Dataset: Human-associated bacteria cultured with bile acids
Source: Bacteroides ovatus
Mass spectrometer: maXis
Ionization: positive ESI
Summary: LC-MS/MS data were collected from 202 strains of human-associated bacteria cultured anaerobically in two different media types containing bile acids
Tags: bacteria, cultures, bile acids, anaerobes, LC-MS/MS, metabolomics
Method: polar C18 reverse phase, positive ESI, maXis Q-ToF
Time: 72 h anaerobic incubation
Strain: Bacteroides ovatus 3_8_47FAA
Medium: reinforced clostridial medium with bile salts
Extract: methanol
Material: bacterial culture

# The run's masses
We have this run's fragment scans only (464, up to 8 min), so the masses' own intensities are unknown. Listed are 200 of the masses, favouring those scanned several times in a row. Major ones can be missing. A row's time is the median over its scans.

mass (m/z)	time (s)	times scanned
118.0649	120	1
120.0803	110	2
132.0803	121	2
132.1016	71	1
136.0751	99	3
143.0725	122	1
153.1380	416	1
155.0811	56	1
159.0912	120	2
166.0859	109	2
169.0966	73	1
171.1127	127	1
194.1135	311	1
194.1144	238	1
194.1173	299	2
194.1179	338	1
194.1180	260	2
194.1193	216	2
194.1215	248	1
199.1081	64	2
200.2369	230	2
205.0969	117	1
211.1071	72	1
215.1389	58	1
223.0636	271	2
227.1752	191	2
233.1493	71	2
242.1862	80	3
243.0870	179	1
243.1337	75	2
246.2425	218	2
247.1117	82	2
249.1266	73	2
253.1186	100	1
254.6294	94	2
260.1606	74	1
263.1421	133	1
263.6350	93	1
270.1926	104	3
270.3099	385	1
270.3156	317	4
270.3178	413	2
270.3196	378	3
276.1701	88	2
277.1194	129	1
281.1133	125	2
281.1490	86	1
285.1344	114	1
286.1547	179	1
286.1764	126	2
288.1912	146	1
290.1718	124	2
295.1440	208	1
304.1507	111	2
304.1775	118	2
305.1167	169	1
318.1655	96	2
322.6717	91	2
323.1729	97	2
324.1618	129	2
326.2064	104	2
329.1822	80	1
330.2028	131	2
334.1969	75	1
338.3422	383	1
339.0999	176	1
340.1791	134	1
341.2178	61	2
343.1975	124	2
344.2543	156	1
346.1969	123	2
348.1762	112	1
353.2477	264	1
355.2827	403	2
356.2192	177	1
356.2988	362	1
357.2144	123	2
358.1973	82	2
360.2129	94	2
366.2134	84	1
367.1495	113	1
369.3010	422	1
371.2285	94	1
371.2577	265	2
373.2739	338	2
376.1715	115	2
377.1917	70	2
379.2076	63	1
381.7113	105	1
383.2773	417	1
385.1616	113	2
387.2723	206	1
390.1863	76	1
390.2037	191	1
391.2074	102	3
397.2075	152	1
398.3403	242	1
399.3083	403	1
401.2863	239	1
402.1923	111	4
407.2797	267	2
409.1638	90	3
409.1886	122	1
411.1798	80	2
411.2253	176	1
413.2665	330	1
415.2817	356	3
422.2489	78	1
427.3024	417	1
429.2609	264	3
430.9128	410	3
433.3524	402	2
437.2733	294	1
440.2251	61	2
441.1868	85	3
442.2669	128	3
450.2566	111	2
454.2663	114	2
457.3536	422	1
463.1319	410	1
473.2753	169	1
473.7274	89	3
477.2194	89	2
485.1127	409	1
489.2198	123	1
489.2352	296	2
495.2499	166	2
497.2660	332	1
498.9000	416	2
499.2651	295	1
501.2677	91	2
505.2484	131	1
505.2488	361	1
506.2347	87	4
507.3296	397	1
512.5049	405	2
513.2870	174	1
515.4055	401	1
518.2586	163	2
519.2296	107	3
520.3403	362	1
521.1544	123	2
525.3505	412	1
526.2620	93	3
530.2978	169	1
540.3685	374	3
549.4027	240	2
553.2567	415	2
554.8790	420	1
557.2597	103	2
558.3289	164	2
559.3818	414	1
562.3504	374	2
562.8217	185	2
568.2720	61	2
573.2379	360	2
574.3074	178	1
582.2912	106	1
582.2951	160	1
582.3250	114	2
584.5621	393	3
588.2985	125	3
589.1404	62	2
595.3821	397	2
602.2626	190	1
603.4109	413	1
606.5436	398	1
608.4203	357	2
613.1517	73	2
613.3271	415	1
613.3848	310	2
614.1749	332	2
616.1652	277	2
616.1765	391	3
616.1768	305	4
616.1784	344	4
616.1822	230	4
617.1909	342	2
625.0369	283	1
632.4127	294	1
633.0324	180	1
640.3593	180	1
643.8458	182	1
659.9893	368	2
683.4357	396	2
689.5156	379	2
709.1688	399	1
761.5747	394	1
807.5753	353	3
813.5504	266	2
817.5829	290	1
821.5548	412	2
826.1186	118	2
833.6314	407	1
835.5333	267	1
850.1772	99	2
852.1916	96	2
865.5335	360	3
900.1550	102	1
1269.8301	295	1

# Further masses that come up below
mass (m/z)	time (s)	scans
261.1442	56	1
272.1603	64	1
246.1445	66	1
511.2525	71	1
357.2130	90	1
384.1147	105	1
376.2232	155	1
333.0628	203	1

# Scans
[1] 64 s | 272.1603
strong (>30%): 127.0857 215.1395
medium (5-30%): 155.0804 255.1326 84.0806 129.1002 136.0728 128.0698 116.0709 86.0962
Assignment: Tentatively Gly-Pro-Val, CC(C)C(NC(=O)C1CCCN1C(=O)CN)C(=O)O or a related isomer (C12H21N3O4, [M+H]+).
Annotated peaks: 84.0806 C5H10N+; 86.0962 C5H12N+; 116.0709 C5H10NO2+; 127.0857 C6H11N2O+; 128.0698 C6H10NO2+; 155.0804 C7H11N2O2+; 215.1395 C10H19N2O3+ (loss of C2H3NO); 255.1326 C12H19N2O4+ (loss of NH3)

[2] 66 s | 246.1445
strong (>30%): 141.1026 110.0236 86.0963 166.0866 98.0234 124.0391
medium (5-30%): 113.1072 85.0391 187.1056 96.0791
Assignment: Tentatively Asn-Leu, CC(C)CC(NC(=O)C(N)CC(N)=O)C(=O)O or a related isomer (C10H19N3O4, [M+H]+). Class: Carboxylic acids and derivatives.
Annotated peaks: 85.0391 C3H5N2O+; 86.0963 C5H12N+; 98.0234 C4H4NO2+; 110.0236 C5H4NO2+; 113.1072 C6H13N2+; 124.0391 C6H6NO2+; 141.1026 C7H13N2O+; 166.0866 C9H12NO2+

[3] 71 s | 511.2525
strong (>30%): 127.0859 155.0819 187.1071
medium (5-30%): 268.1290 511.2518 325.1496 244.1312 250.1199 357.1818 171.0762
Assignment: Tentatively CC(NC(=O)C1CCCN1C(=O)CNC(=O)C1CC(O)CN1C(=O)C1CCCN1C(=O)CN)C(=O)O or a related isomer (C22H34N6O8, [M+H]+).
Annotated peaks: 127.0859 C6H11N2O+; 155.0819 C7H11N2O2+; 171.0762 C7H11N2O3+; 187.1071 C8H15N2O3+; 268.1290 C12H18N3O4+; 325.1496 C14H21N4O5+; 357.1818 C20H25N2O4+; 511.2518 C22H35N6O8+ (precursor)

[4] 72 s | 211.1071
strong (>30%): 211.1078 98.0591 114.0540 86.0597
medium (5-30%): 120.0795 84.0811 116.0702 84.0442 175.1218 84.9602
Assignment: Tentatively Cyclic-Pro-hyp, O=C1C2CC(O)CN2C(=O)C2CCCN12 or a related isomer (C10H14N2O3, [M+H]+). Class: Carboxylic acids and derivatives.
Annotated peaks: 84.0442 C4H6NO+; 84.0811 C5H10N+; 86.0597 C4H8NO+; 98.0591 C5H8NO+; 114.0540 C5H8NO2+ (loss of C5H7NO); 116.0702 C5H10NO2+ (loss of C5H5NO); 120.0795 C8H10N+ (loss of C2H5NO3); 211.1078 C10H15N2O3+ (precursor)

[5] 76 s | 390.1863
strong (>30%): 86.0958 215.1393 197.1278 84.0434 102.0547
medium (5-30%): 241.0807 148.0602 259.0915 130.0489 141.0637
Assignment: Tentatively Glu-Leu-Glu, CC(C)CC(NC(=O)C(N)CCC(=O)O)C(=O)NC(CCC(=O)O)C(=O)O or a related isomer (C16H27N3O8, [M+H]+). Class: Polypeptides.
Annotated peaks: 84.0434 C4H6NO+; 86.0958 C5H12N+; 102.0547 C4H8NO2+; 130.0489 C5H8NO3+; 148.0602 C5H10NO4+; 197.1278 C10H17N2O2+; 215.1393 C10H19N2O3+; 241.0807 C10H13N2O5+; 259.0915 C10H15N2O6+

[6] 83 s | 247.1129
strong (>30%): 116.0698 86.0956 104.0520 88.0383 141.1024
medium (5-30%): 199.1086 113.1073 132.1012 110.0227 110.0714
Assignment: Tentatively Methionylproline, CSCCC(N)C(=O)N1CCCC1C(=O)O or a related isomer (C10H18N2O3S, [M+H]+). Class: Carboxylic acids and derivatives.
Annotated peaks: 86.0956 C5H12N+; 88.0383 C3H6NO2+; 104.0520 C4H10NS+; 110.0227 C5H4NO2+; 113.1073 C6H13N2+; 116.0698 C5H10NO2+; 132.1012 C6H14NO2+; 141.1024 C7H13N2O+; 199.1086 C9H15N2O3+ (loss of CH4S)

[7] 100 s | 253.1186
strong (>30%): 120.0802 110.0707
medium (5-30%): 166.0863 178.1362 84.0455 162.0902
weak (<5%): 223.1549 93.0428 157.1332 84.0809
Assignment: [M+H]+ of C12H16N2O4; probably Ser-phe, NC(CO)C(=O)NC(Cc1ccccc1)C(=O)O or a near isomer. Class: Carboxylic acids and derivatives.
Annotated peaks: 84.0455 C4H6NO+; 120.0802 C8H10N+; 162.0902 C10H12NO+ (loss of C2H5NO3); 166.0863 C9H12NO2+ (loss of C3H5NO2)

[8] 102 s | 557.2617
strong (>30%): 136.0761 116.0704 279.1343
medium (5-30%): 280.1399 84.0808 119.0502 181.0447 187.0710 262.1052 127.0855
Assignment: Tentatively tyrosyl-proline, NC(Cc1ccc(O)cc1)C(=O)N1CCCC1C(=O)O or a related isomer (C14H18N2O4, [2M+H]+). Another ion of the same compound would help confirm this.
Annotated peaks: 84.0808 C5H10N+; 116.0704 C5H10NO2+; 127.0855 C6H11N2O+; 136.0761 C8H10NO+; 181.0447 C4H9N2O6+; 187.0710 C7H11N2O4+; 279.1343 C14H19N2O4+

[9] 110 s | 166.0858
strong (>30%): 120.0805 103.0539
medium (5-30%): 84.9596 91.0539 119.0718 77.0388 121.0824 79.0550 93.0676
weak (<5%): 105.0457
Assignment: [M+H]+ of C9H11NO2. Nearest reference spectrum Phenylalanine, NC(Cc1ccccc1)C(=O)O; the fit is partial, so an isomer is as likely. Class: Carboxylic acids and derivatives.
Annotated peaks: 79.0550 C6H7+ (loss of C3H5NO2); 91.0539 C7H7+ (loss of C2H5NO2); 103.0539 C8H7+ (loss of CH5NO2); 120.0805 C8H10N+ (loss of CH2O2)

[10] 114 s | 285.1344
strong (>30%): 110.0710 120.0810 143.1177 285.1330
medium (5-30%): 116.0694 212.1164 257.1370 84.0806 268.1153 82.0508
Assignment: Tentatively CYCLO(-HIS-PHE), O=C1NC(Cc2cnc[nH]2)C(=O)NC1Cc1ccccc1 or a related isomer (C15H16N4O2, [M+H]+). Class: Carboxylic acids and derivatives.
Annotated peaks: 84.0806 C5H10N+; 110.0710 C5H8N3+; 116.0694 C5H10NO2+; 120.0810 C8H10N+; 212.1164 C13H14N3+ (loss of C2H3NO2); 285.1330 C15H17N4O2+ (precursor)

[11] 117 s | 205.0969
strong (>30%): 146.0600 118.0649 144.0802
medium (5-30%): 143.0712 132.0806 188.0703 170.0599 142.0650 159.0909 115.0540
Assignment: [M+H]+, C11H12N2O2, NC(Cc1c[nH]c2ccccc12)C(=O)O, Tryptophan [level 2]. Compound class: Organoheterocyclic compounds > Indoles and derivatives.
Annotated peaks: 115.0540 C9H7+ (loss of C2H6N2O2); 118.0649 C8H8N+ (loss of C3H5NO2); 132.0806 C9H10N+ (loss of C2H3NO2); 142.0650 C10H8N+ (loss of CH5NO2); 144.0802 C10H10N+ (loss of CH3NO2); 146.0600 C9H8NO+ (loss of C2H5NO); 159.0909 C10H11N2+ tryptophan immonium; 170.0599 C11H8NO+ (loss of H2O + NH3); 188.0703 C11H10NO2+ (loss of NH3)

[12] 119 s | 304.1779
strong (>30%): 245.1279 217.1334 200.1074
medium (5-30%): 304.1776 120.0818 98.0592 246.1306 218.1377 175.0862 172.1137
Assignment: [M+H]+ of C15H21N5O2; probably N=C(N)NCCCC1NC(=O)C(Cc2ccccc2)NC1=O or a near isomer. Class: Carboxylic acids and derivatives.
Annotated peaks: 98.0592 C5H8NO+; 175.0862 C10H11N2O+; 200.1074 C13H14NO+; 217.1334 C13H17N2O+ (loss of C2H5N3O); 245.1279 C14H17N2O2+ (loss of CH5N3); 304.1776 C15H22N5O2+ (precursor)

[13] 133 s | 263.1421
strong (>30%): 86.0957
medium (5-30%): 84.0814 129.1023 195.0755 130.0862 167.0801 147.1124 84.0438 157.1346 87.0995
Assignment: Tentatively H-Ile-Met-OH, CCC(C)C(N)C(=O)NC(CCSC)C(=O)O or a related isomer (C11H22N2O3S, [M+H]+). Class: Carboxylic acids and derivatives.
Annotated peaks: 84.0438 C4H6NO+; 84.0814 C5H10N+; 86.0957 C5H12N+; 129.1023 C6H13N2O+; 130.0862 C6H12NO2+; 147.1124 C6H15N2O2+; 167.0801 C8H11N2O2+
Possible structures for C11H22N2O3S [M+H]+ (probability): H-Ile-Met-OH, CCC(C)C(N)C(=O)NC(CCSC)C(=O)O: 9%; Leu-met, CSCCC(NC(=O)C(N)CC(C)C)C(=O)O: 6%; none of these: 85%

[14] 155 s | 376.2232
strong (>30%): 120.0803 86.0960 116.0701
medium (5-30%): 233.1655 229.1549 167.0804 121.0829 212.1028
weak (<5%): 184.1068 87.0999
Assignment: Tentatively Leu-Phe-Pro, CC(C)CC(N)C(=O)NC(Cc1ccccc1)C(=O)N1CCCC1C(=O)O or a related isomer (C20H29N3O4, [M+H]+).
Annotated peaks: 86.0960 C5H12N+; 116.0701 C5H10NO2+; 120.0803 C8H10N+; 167.0804 C8H11N2O2+; 184.1068 C8H14N3O2+; 212.1028 C9H14N3O3+; 229.1549 C11H21N2O3+; 233.1655 C14H21N2O+
Possible structures for C20H29N3O4 [M+H]+ (probability): Leu-Phe-Pro, CC(C)CC(N)C(=O)NC(Cc1ccccc1)C(=O)N1CCCC1C(=O)O: 25%; Ile-Phe-Pro, CCC(C)C(N)C(=O)NC(Cc1ccccc1)C(=O)N1CCCC1C(=O)O: 9%; Phe-Leu-Pro, CC(C)CC(NC(=O)C(N)Cc1ccccc1)C(=O)N1CCCC1C(=O)O: 4%; Phe-Ile-Pro, CCC(C)C(NC(=O)C(N)Cc1ccccc1)C(=O)N1CCCC1C(=O)O: 4%; none of these: 58%

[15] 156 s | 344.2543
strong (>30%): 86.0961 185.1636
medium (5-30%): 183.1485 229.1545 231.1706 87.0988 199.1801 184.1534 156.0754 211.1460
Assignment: Tentatively Leu-Val-Ile, CCC(C)C(NC(=O)C(NC(=O)C(N)CC(C)C)C(C)C)C(=O)O or a related isomer (C17H33N3O4, [M+H]+).
Annotated peaks: 86.0961 C5H12N+; 156.0754 C6H10N3O2+; 183.1485 C10H19N2O+; 185.1636 C10H21N2O+; 199.1801 C11H23N2O+; 211.1460 C16H19+; 229.1545 C11H21N2O3+; 231.1706 C11H23N2O3+

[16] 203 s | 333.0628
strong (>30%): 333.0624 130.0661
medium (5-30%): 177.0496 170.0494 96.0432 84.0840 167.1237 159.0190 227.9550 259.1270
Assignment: Tentatively Sulfadimethoxine, COc1cc(NS(=O)(=O)c2ccc(N)cc2)nc(OC)n1 (C12H14N4O4S, [M+Na]+). Class: Benzene and substituted derivatives. Another ion of the same compound would help confirm this.
Annotated peaks: 96.0432 C5H6NO+; 130.0661 C9H8N+; 333.0624 C12H14N4NaO4S+ (precursor)

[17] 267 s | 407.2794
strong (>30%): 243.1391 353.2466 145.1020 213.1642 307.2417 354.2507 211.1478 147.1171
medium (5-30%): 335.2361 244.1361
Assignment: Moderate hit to 3-alpha-7-beta-12-keto, C12CCC(C(C)CCC(=O)O)C1(C)C(=O)CC1C2C(O)CC2CC(O)CCC21C; C24H38O5 as [M+H]+. The formula is firmer than the structure. (Lipids and lipid-like molecules / Steroids and steroid derivatives).
Annotated peaks: 145.1020 C11H13+; 147.1171 C11H15+; 211.1478 C16H19+; 213.1642 C16H21+; 307.2417 C23H31+; 335.2361 C24H31O+; 353.2466 C24H33O2+ (loss of 3 H2O)

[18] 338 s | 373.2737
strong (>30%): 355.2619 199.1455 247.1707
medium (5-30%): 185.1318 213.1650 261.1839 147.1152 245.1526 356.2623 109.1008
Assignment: [M+H-2H2O]+ of C24H40O5: cholic acid, CC(CCC(=O)O)C1CCC2C3C(O)CC4CC(O)CCC4(C)C3CC(O)C12C, or an isomer much like it. Class: Steroids and steroid derivatives.
Annotated peaks: 109.1008 C8H13+; 185.1318 C14H17+; 213.1650 C16H21+; 245.1526 C16H21O2+; 261.1839 C17H25O2+; 355.2619 C24H35O2+ (loss of H2O)
Possible structures for C24H40O5 [M+H-2H2O]+ (probability): cholic acid, CC(CCC(=O)O)C1CCC2C3C(O)CC4CC(O)CCC4(C)C3CC(O)C12C: 48%; CC(CCC(=O)O)C1C(O)CC2C3C(O)CC4CCCCC4(C)C3CC(O)C21C: 7%; 3alpha,12alpha,15alpha-Trihydroxy-5beta-cholan-24-oic Acid, CC(CCC(=O)O)C1CC(O)C2C3CCC4CC(O)CCC4(C)C3CC(O)C12C: 5%; CC(CCC(=O)O)C1CC2C3C(O)CC4CC(O)CCC4(C)C3CC(O)C2(C)C1: 4%; Cygnocholic acid, CC(CCC(=O)O)C1CC(O)C2C3C(O)CC4CC(O)CCC4(C)C3CCC12C: 4%; none of these: 32%

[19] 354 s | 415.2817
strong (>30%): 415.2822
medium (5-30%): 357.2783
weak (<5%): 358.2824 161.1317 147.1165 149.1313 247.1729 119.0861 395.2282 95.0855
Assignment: [M+Na]+ of C24H40O4. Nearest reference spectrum ChenoDeoxyCholic acid, C1(C(C)CCC(=O)O)CCC2C3C(O)CC4CC(O)CCC4(C)C3CCC12C; the fit is partial, so an isomer is as likely. Could also be Deoxycholic acid (CC(CCC(=O)O)C1CCC2C3CCC4CC(O)CCC4(C)C3CC(O)C12C). (Lipids and lipid-like molecules > Steroids and steroid derivatives).
Annotated peaks: 95.0855 C7H11+; 119.0861 C9H11+; 147.1165 C11H15+; 149.1313 C11H17+; 161.1317 C12H17+; 415.2822 C24H40NaO4+ (precursor)

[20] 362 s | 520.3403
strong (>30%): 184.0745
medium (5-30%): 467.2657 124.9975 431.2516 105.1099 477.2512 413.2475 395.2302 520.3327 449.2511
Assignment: lysophosphatidylcholine; LPC 18:2; C26H50NO7P; [M+H]+.
Annotated peaks: 431.2516 C22H40O6P+ (loss of C4H11NO); 520.3327 C26H51NO7P+ (precursor)

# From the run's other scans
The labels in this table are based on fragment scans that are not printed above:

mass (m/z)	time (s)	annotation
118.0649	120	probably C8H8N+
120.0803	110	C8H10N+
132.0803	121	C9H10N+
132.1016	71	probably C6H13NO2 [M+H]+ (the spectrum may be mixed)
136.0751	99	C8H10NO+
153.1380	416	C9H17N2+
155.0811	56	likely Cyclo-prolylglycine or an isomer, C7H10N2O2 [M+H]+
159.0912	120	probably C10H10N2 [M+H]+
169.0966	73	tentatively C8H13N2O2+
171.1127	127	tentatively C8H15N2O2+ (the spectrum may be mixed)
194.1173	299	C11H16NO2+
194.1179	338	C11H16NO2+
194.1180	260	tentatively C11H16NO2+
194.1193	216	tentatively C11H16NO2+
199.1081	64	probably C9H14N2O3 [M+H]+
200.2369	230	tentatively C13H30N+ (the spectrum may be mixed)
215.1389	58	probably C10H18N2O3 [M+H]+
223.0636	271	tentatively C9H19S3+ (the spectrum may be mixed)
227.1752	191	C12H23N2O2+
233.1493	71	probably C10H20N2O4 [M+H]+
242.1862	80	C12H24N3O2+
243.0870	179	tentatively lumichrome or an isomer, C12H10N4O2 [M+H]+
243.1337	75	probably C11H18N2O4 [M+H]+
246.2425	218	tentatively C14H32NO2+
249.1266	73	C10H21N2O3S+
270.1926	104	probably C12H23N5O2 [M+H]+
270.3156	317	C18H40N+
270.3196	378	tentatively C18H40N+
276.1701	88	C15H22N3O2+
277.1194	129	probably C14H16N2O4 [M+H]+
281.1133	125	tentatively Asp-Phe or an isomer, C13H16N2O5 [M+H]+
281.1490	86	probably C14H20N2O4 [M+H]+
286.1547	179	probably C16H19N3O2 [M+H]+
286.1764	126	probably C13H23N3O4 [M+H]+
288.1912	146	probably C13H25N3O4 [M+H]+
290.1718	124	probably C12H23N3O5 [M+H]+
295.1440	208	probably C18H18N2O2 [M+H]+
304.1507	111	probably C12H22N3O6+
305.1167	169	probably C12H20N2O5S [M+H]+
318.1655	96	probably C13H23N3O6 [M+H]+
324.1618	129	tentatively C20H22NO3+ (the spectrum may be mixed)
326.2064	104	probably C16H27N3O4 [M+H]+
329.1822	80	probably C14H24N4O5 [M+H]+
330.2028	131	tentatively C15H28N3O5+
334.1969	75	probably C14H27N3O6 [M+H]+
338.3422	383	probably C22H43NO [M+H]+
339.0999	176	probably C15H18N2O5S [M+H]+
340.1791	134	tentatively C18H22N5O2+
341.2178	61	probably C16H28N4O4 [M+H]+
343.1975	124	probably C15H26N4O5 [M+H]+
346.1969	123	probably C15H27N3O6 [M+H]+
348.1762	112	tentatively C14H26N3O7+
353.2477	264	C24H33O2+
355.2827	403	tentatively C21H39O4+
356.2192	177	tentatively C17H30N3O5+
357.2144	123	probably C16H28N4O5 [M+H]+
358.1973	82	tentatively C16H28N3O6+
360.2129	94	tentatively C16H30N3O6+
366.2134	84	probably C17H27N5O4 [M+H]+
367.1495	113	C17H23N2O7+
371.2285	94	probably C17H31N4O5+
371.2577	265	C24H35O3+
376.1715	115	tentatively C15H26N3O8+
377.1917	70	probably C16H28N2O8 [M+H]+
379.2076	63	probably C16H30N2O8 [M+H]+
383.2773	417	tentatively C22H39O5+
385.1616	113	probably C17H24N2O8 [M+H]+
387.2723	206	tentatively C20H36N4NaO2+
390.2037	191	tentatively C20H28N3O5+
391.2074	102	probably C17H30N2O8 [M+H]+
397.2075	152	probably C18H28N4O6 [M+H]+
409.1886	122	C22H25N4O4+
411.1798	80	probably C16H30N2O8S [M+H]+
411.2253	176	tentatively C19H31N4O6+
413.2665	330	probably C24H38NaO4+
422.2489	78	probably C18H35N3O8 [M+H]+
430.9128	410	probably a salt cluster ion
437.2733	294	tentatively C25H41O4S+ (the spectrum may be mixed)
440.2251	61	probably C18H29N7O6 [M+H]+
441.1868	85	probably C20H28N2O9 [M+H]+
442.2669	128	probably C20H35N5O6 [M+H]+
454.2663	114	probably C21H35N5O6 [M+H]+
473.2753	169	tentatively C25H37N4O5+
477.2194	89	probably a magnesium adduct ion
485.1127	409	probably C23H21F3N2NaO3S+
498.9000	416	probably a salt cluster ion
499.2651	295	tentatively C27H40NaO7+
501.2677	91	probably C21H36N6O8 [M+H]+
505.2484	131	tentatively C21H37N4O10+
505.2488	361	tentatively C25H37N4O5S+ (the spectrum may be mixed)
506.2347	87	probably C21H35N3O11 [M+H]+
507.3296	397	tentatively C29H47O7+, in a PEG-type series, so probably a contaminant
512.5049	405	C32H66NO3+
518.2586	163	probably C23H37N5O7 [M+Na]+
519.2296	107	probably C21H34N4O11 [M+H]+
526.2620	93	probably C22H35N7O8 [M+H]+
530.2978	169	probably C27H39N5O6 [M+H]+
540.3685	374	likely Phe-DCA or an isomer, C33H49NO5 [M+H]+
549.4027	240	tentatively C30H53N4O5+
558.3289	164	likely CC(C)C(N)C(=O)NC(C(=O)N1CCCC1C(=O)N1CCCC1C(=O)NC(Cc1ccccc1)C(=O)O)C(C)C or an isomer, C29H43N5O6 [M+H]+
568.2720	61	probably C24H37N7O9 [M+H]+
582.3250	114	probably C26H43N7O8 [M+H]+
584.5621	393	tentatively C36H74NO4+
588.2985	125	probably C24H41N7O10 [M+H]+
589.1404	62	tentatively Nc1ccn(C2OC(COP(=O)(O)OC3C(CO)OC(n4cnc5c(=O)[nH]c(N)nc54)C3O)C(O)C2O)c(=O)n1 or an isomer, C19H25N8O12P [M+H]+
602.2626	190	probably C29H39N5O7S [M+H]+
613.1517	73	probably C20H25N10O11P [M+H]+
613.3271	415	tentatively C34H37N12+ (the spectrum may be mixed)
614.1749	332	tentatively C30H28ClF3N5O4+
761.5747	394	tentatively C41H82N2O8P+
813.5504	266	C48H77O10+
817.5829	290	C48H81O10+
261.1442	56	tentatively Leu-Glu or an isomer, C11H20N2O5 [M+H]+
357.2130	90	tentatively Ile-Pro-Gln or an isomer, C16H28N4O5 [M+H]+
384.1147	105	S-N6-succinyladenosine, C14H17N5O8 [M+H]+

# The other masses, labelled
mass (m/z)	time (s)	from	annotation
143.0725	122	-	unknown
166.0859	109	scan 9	tentatively Phenylalanine or an isomer, C9H11NO2 [M+H]+
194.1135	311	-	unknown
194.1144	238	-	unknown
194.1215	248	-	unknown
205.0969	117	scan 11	putatively Tryptophan, C11H12N2O2 [M+H]+
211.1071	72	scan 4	tentatively Cyclic-Pro-hyp or an isomer, C10H14N2O3 [M+H]+
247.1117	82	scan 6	tentatively Methionylproline or an isomer, C10H18N2O3S [M+H]+
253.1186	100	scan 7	likely Ser-phe or an isomer, C12H16N2O4 [M+H]+
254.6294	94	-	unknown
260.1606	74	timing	probably [M+NH4]+ of the molecule that gives 243.1337 (C11H18N2O4)
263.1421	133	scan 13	tentatively H-Ile-Met-OH or an isomer, C11H22N2O3S [M+H]+
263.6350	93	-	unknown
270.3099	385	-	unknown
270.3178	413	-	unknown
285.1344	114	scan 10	tentatively CYCLO(-HIS-PHE) or an isomer, C15H16N4O2 [M+H]+
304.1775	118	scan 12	likely N=C(N)NCCCC1NC(=O)C(Cc2ccccc2)NC1=O or an isomer, C15H21N5O2 [M+H]+
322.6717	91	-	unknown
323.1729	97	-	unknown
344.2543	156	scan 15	tentatively Leu-Val-Ile or an isomer, C17H33N3O4 [M+H]+
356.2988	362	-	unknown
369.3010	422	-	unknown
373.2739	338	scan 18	cholic acid or an isomer, C24H40O5 [M+H-2H2O]+
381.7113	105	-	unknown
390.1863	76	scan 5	tentatively Glu-Leu-Glu or an isomer, C16H27N3O8 [M+H]+
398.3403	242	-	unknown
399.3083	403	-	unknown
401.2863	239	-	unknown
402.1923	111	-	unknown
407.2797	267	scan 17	tentatively 3-alpha-7-beta-12-keto or an isomer, C24H38O5 [M+H]+
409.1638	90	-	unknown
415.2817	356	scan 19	tentatively ChenoDeoxyCholic acid or an isomer, C24H40O4 [M+Na]+
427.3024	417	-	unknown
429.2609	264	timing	probably [M+Na]+ of the molecule that gives 407.2797 (tentatively 3-alpha-7-beta-12-keto or an isomer)
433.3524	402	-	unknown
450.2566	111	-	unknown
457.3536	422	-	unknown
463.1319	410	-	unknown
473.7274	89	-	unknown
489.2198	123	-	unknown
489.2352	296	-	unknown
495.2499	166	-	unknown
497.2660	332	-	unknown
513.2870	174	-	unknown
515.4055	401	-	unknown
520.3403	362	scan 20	LPC 18:2, C26H50NO7P [M+H]+
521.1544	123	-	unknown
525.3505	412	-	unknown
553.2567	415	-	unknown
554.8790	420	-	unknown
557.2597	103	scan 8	tentatively tyrosyl-proline or an isomer, C14H18N2O4 [2M+H]+
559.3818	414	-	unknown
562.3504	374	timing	probably [M+Na]+ of the molecule that gives 540.3685 (likely Phe-DCA or an isomer)
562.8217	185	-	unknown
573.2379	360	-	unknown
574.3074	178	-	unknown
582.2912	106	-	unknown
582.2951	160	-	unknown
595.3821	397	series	likely a PEG-type polymer or detergent, one of a series 44.026 Da apart in neutral mass
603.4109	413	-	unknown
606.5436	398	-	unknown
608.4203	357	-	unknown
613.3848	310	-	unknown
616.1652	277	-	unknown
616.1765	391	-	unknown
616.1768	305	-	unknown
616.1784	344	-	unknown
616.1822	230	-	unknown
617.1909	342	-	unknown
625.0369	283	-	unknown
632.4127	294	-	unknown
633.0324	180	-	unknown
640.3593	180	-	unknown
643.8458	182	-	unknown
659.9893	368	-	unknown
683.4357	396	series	likely a PEG-type polymer or detergent, one of a series 44.026 Da apart in neutral mass
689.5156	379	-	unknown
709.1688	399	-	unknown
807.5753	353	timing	probably [2M+Na]+ of the molecule that gives 415.2817 (tentatively ChenoDeoxyCholic acid or an isomer)
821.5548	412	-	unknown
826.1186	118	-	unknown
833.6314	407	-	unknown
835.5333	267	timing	probably [2M+Na]+ of the molecule that gives 407.2797 (tentatively 3-alpha-7-beta-12-keto or an isomer)
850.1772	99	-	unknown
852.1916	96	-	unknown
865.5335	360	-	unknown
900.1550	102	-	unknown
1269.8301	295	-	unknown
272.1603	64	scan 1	tentatively Gly-Pro-Val or an isomer, C12H21N3O4 [M+H]+
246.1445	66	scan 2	tentatively Asn-Leu or an isomer, C10H19N3O4 [M+H]+
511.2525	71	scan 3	tentatively CC(NC(=O)C1CCCN1C(=O)CNC(=O)C1CC(O)CN1C(=O)C1CCCN1C(=O)CN)C(=O)O or an isomer, C22H34N6O8 [M+H]+
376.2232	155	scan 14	tentatively Leu-Phe-Pro or an isomer, C20H29N3O4 [M+H]+
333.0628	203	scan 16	tentatively Sulfadimethoxine, C12H14N4O4S [M+Na]+, often an added standard

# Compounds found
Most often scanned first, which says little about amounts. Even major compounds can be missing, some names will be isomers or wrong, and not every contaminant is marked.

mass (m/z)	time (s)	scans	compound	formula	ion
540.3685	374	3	likely Phe-DCA or an isomer	C33H49NO5	[M+H]+
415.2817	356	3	tentatively ChenoDeoxyCholic acid or an isomer	C24H40O4	[M+Na]+
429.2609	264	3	tentatively 3-alpha-7-beta-12-keto or an isomer	C24H38O5	probably [M+Na]+
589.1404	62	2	tentatively Nc1ccn(C2OC(COP(=O)(O)OC3C(CO)OC(n4cnc5c(=O)[nH]c(N)nc54)C3O)C(O)C2O)c(=O)n1 or an isomer	C19H25N8O12P	[M+H]+
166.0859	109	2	tentatively Phenylalanine or an isomer	C9H11NO2	[M+H]+
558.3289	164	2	likely CC(C)C(N)C(=O)NC(C(=O)N1CCCC1C(=O)N1CCCC1C(=O)NC(Cc1ccccc1)C(=O)O)C(C)C or an isomer	C29H43N5O6	[M+H]+
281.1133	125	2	tentatively Asp-Phe or an isomer	C13H16N2O5	[M+H]+
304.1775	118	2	likely N=C(N)NCCCC1NC(=O)C(Cc2ccccc2)NC1=O or an isomer	C15H21N5O2	[M+H]+
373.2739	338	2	cholic acid or an isomer	C24H40O5	[M+H-2H2O]+
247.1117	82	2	tentatively Methionylproline or an isomer	C10H18N2O3S	[M+H]+
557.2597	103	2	tentatively tyrosyl-proline or an isomer	C14H18N2O4	[2M+H]+
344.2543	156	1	tentatively Leu-Val-Ile or an isomer	C17H33N3O4	[M+H]+
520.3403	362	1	LPC 18:2	C26H50NO7P	[M+H]+
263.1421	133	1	tentatively H-Ile-Met-OH or an isomer	C11H22N2O3S	[M+H]+
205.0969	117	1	putatively Tryptophan	C11H12N2O2	[M+H]+
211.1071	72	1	tentatively Cyclic-Pro-hyp or an isomer	C10H14N2O3	[M+H]+
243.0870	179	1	tentatively lumichrome or an isomer	C12H10N4O2	[M+H]+
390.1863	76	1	tentatively Glu-Leu-Glu or an isomer	C16H27N3O8	[M+H]+
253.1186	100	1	likely Ser-phe or an isomer	C12H16N2O4	[M+H]+
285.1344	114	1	tentatively CYCLO(-HIS-PHE) or an isomer	C15H16N4O2	[M+H]+
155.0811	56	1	likely Cyclo-prolylglycine or an isomer	C7H10N2O2	[M+H]+
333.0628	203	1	tentatively Sulfadimethoxine, often an added standard	C12H14N4O4S	[M+Na]+
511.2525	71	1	tentatively CC(NC(=O)C1CCCN1C(=O)CNC(=O)C1CC(O)CN1C(=O)C1CCCN1C(=O)CN)C(=O)O or an isomer	C22H34N6O8	[M+H]+
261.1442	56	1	tentatively Leu-Glu or an isomer	C11H20N2O5	[M+H]+
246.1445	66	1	tentatively Asn-Leu or an isomer	C10H19N3O4	[M+H]+
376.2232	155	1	tentatively Leu-Phe-Pro or an isomer	C20H29N3O4	[M+H]+
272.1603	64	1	tentatively Gly-Pro-Val or an isomer	C12H21N3O4	[M+H]+
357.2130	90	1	tentatively Ile-Pro-Gln or an isomer	C16H28N4O5	[M+H]+
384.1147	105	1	S-N6-succinyladenosine	C14H17N5O8	[M+H]+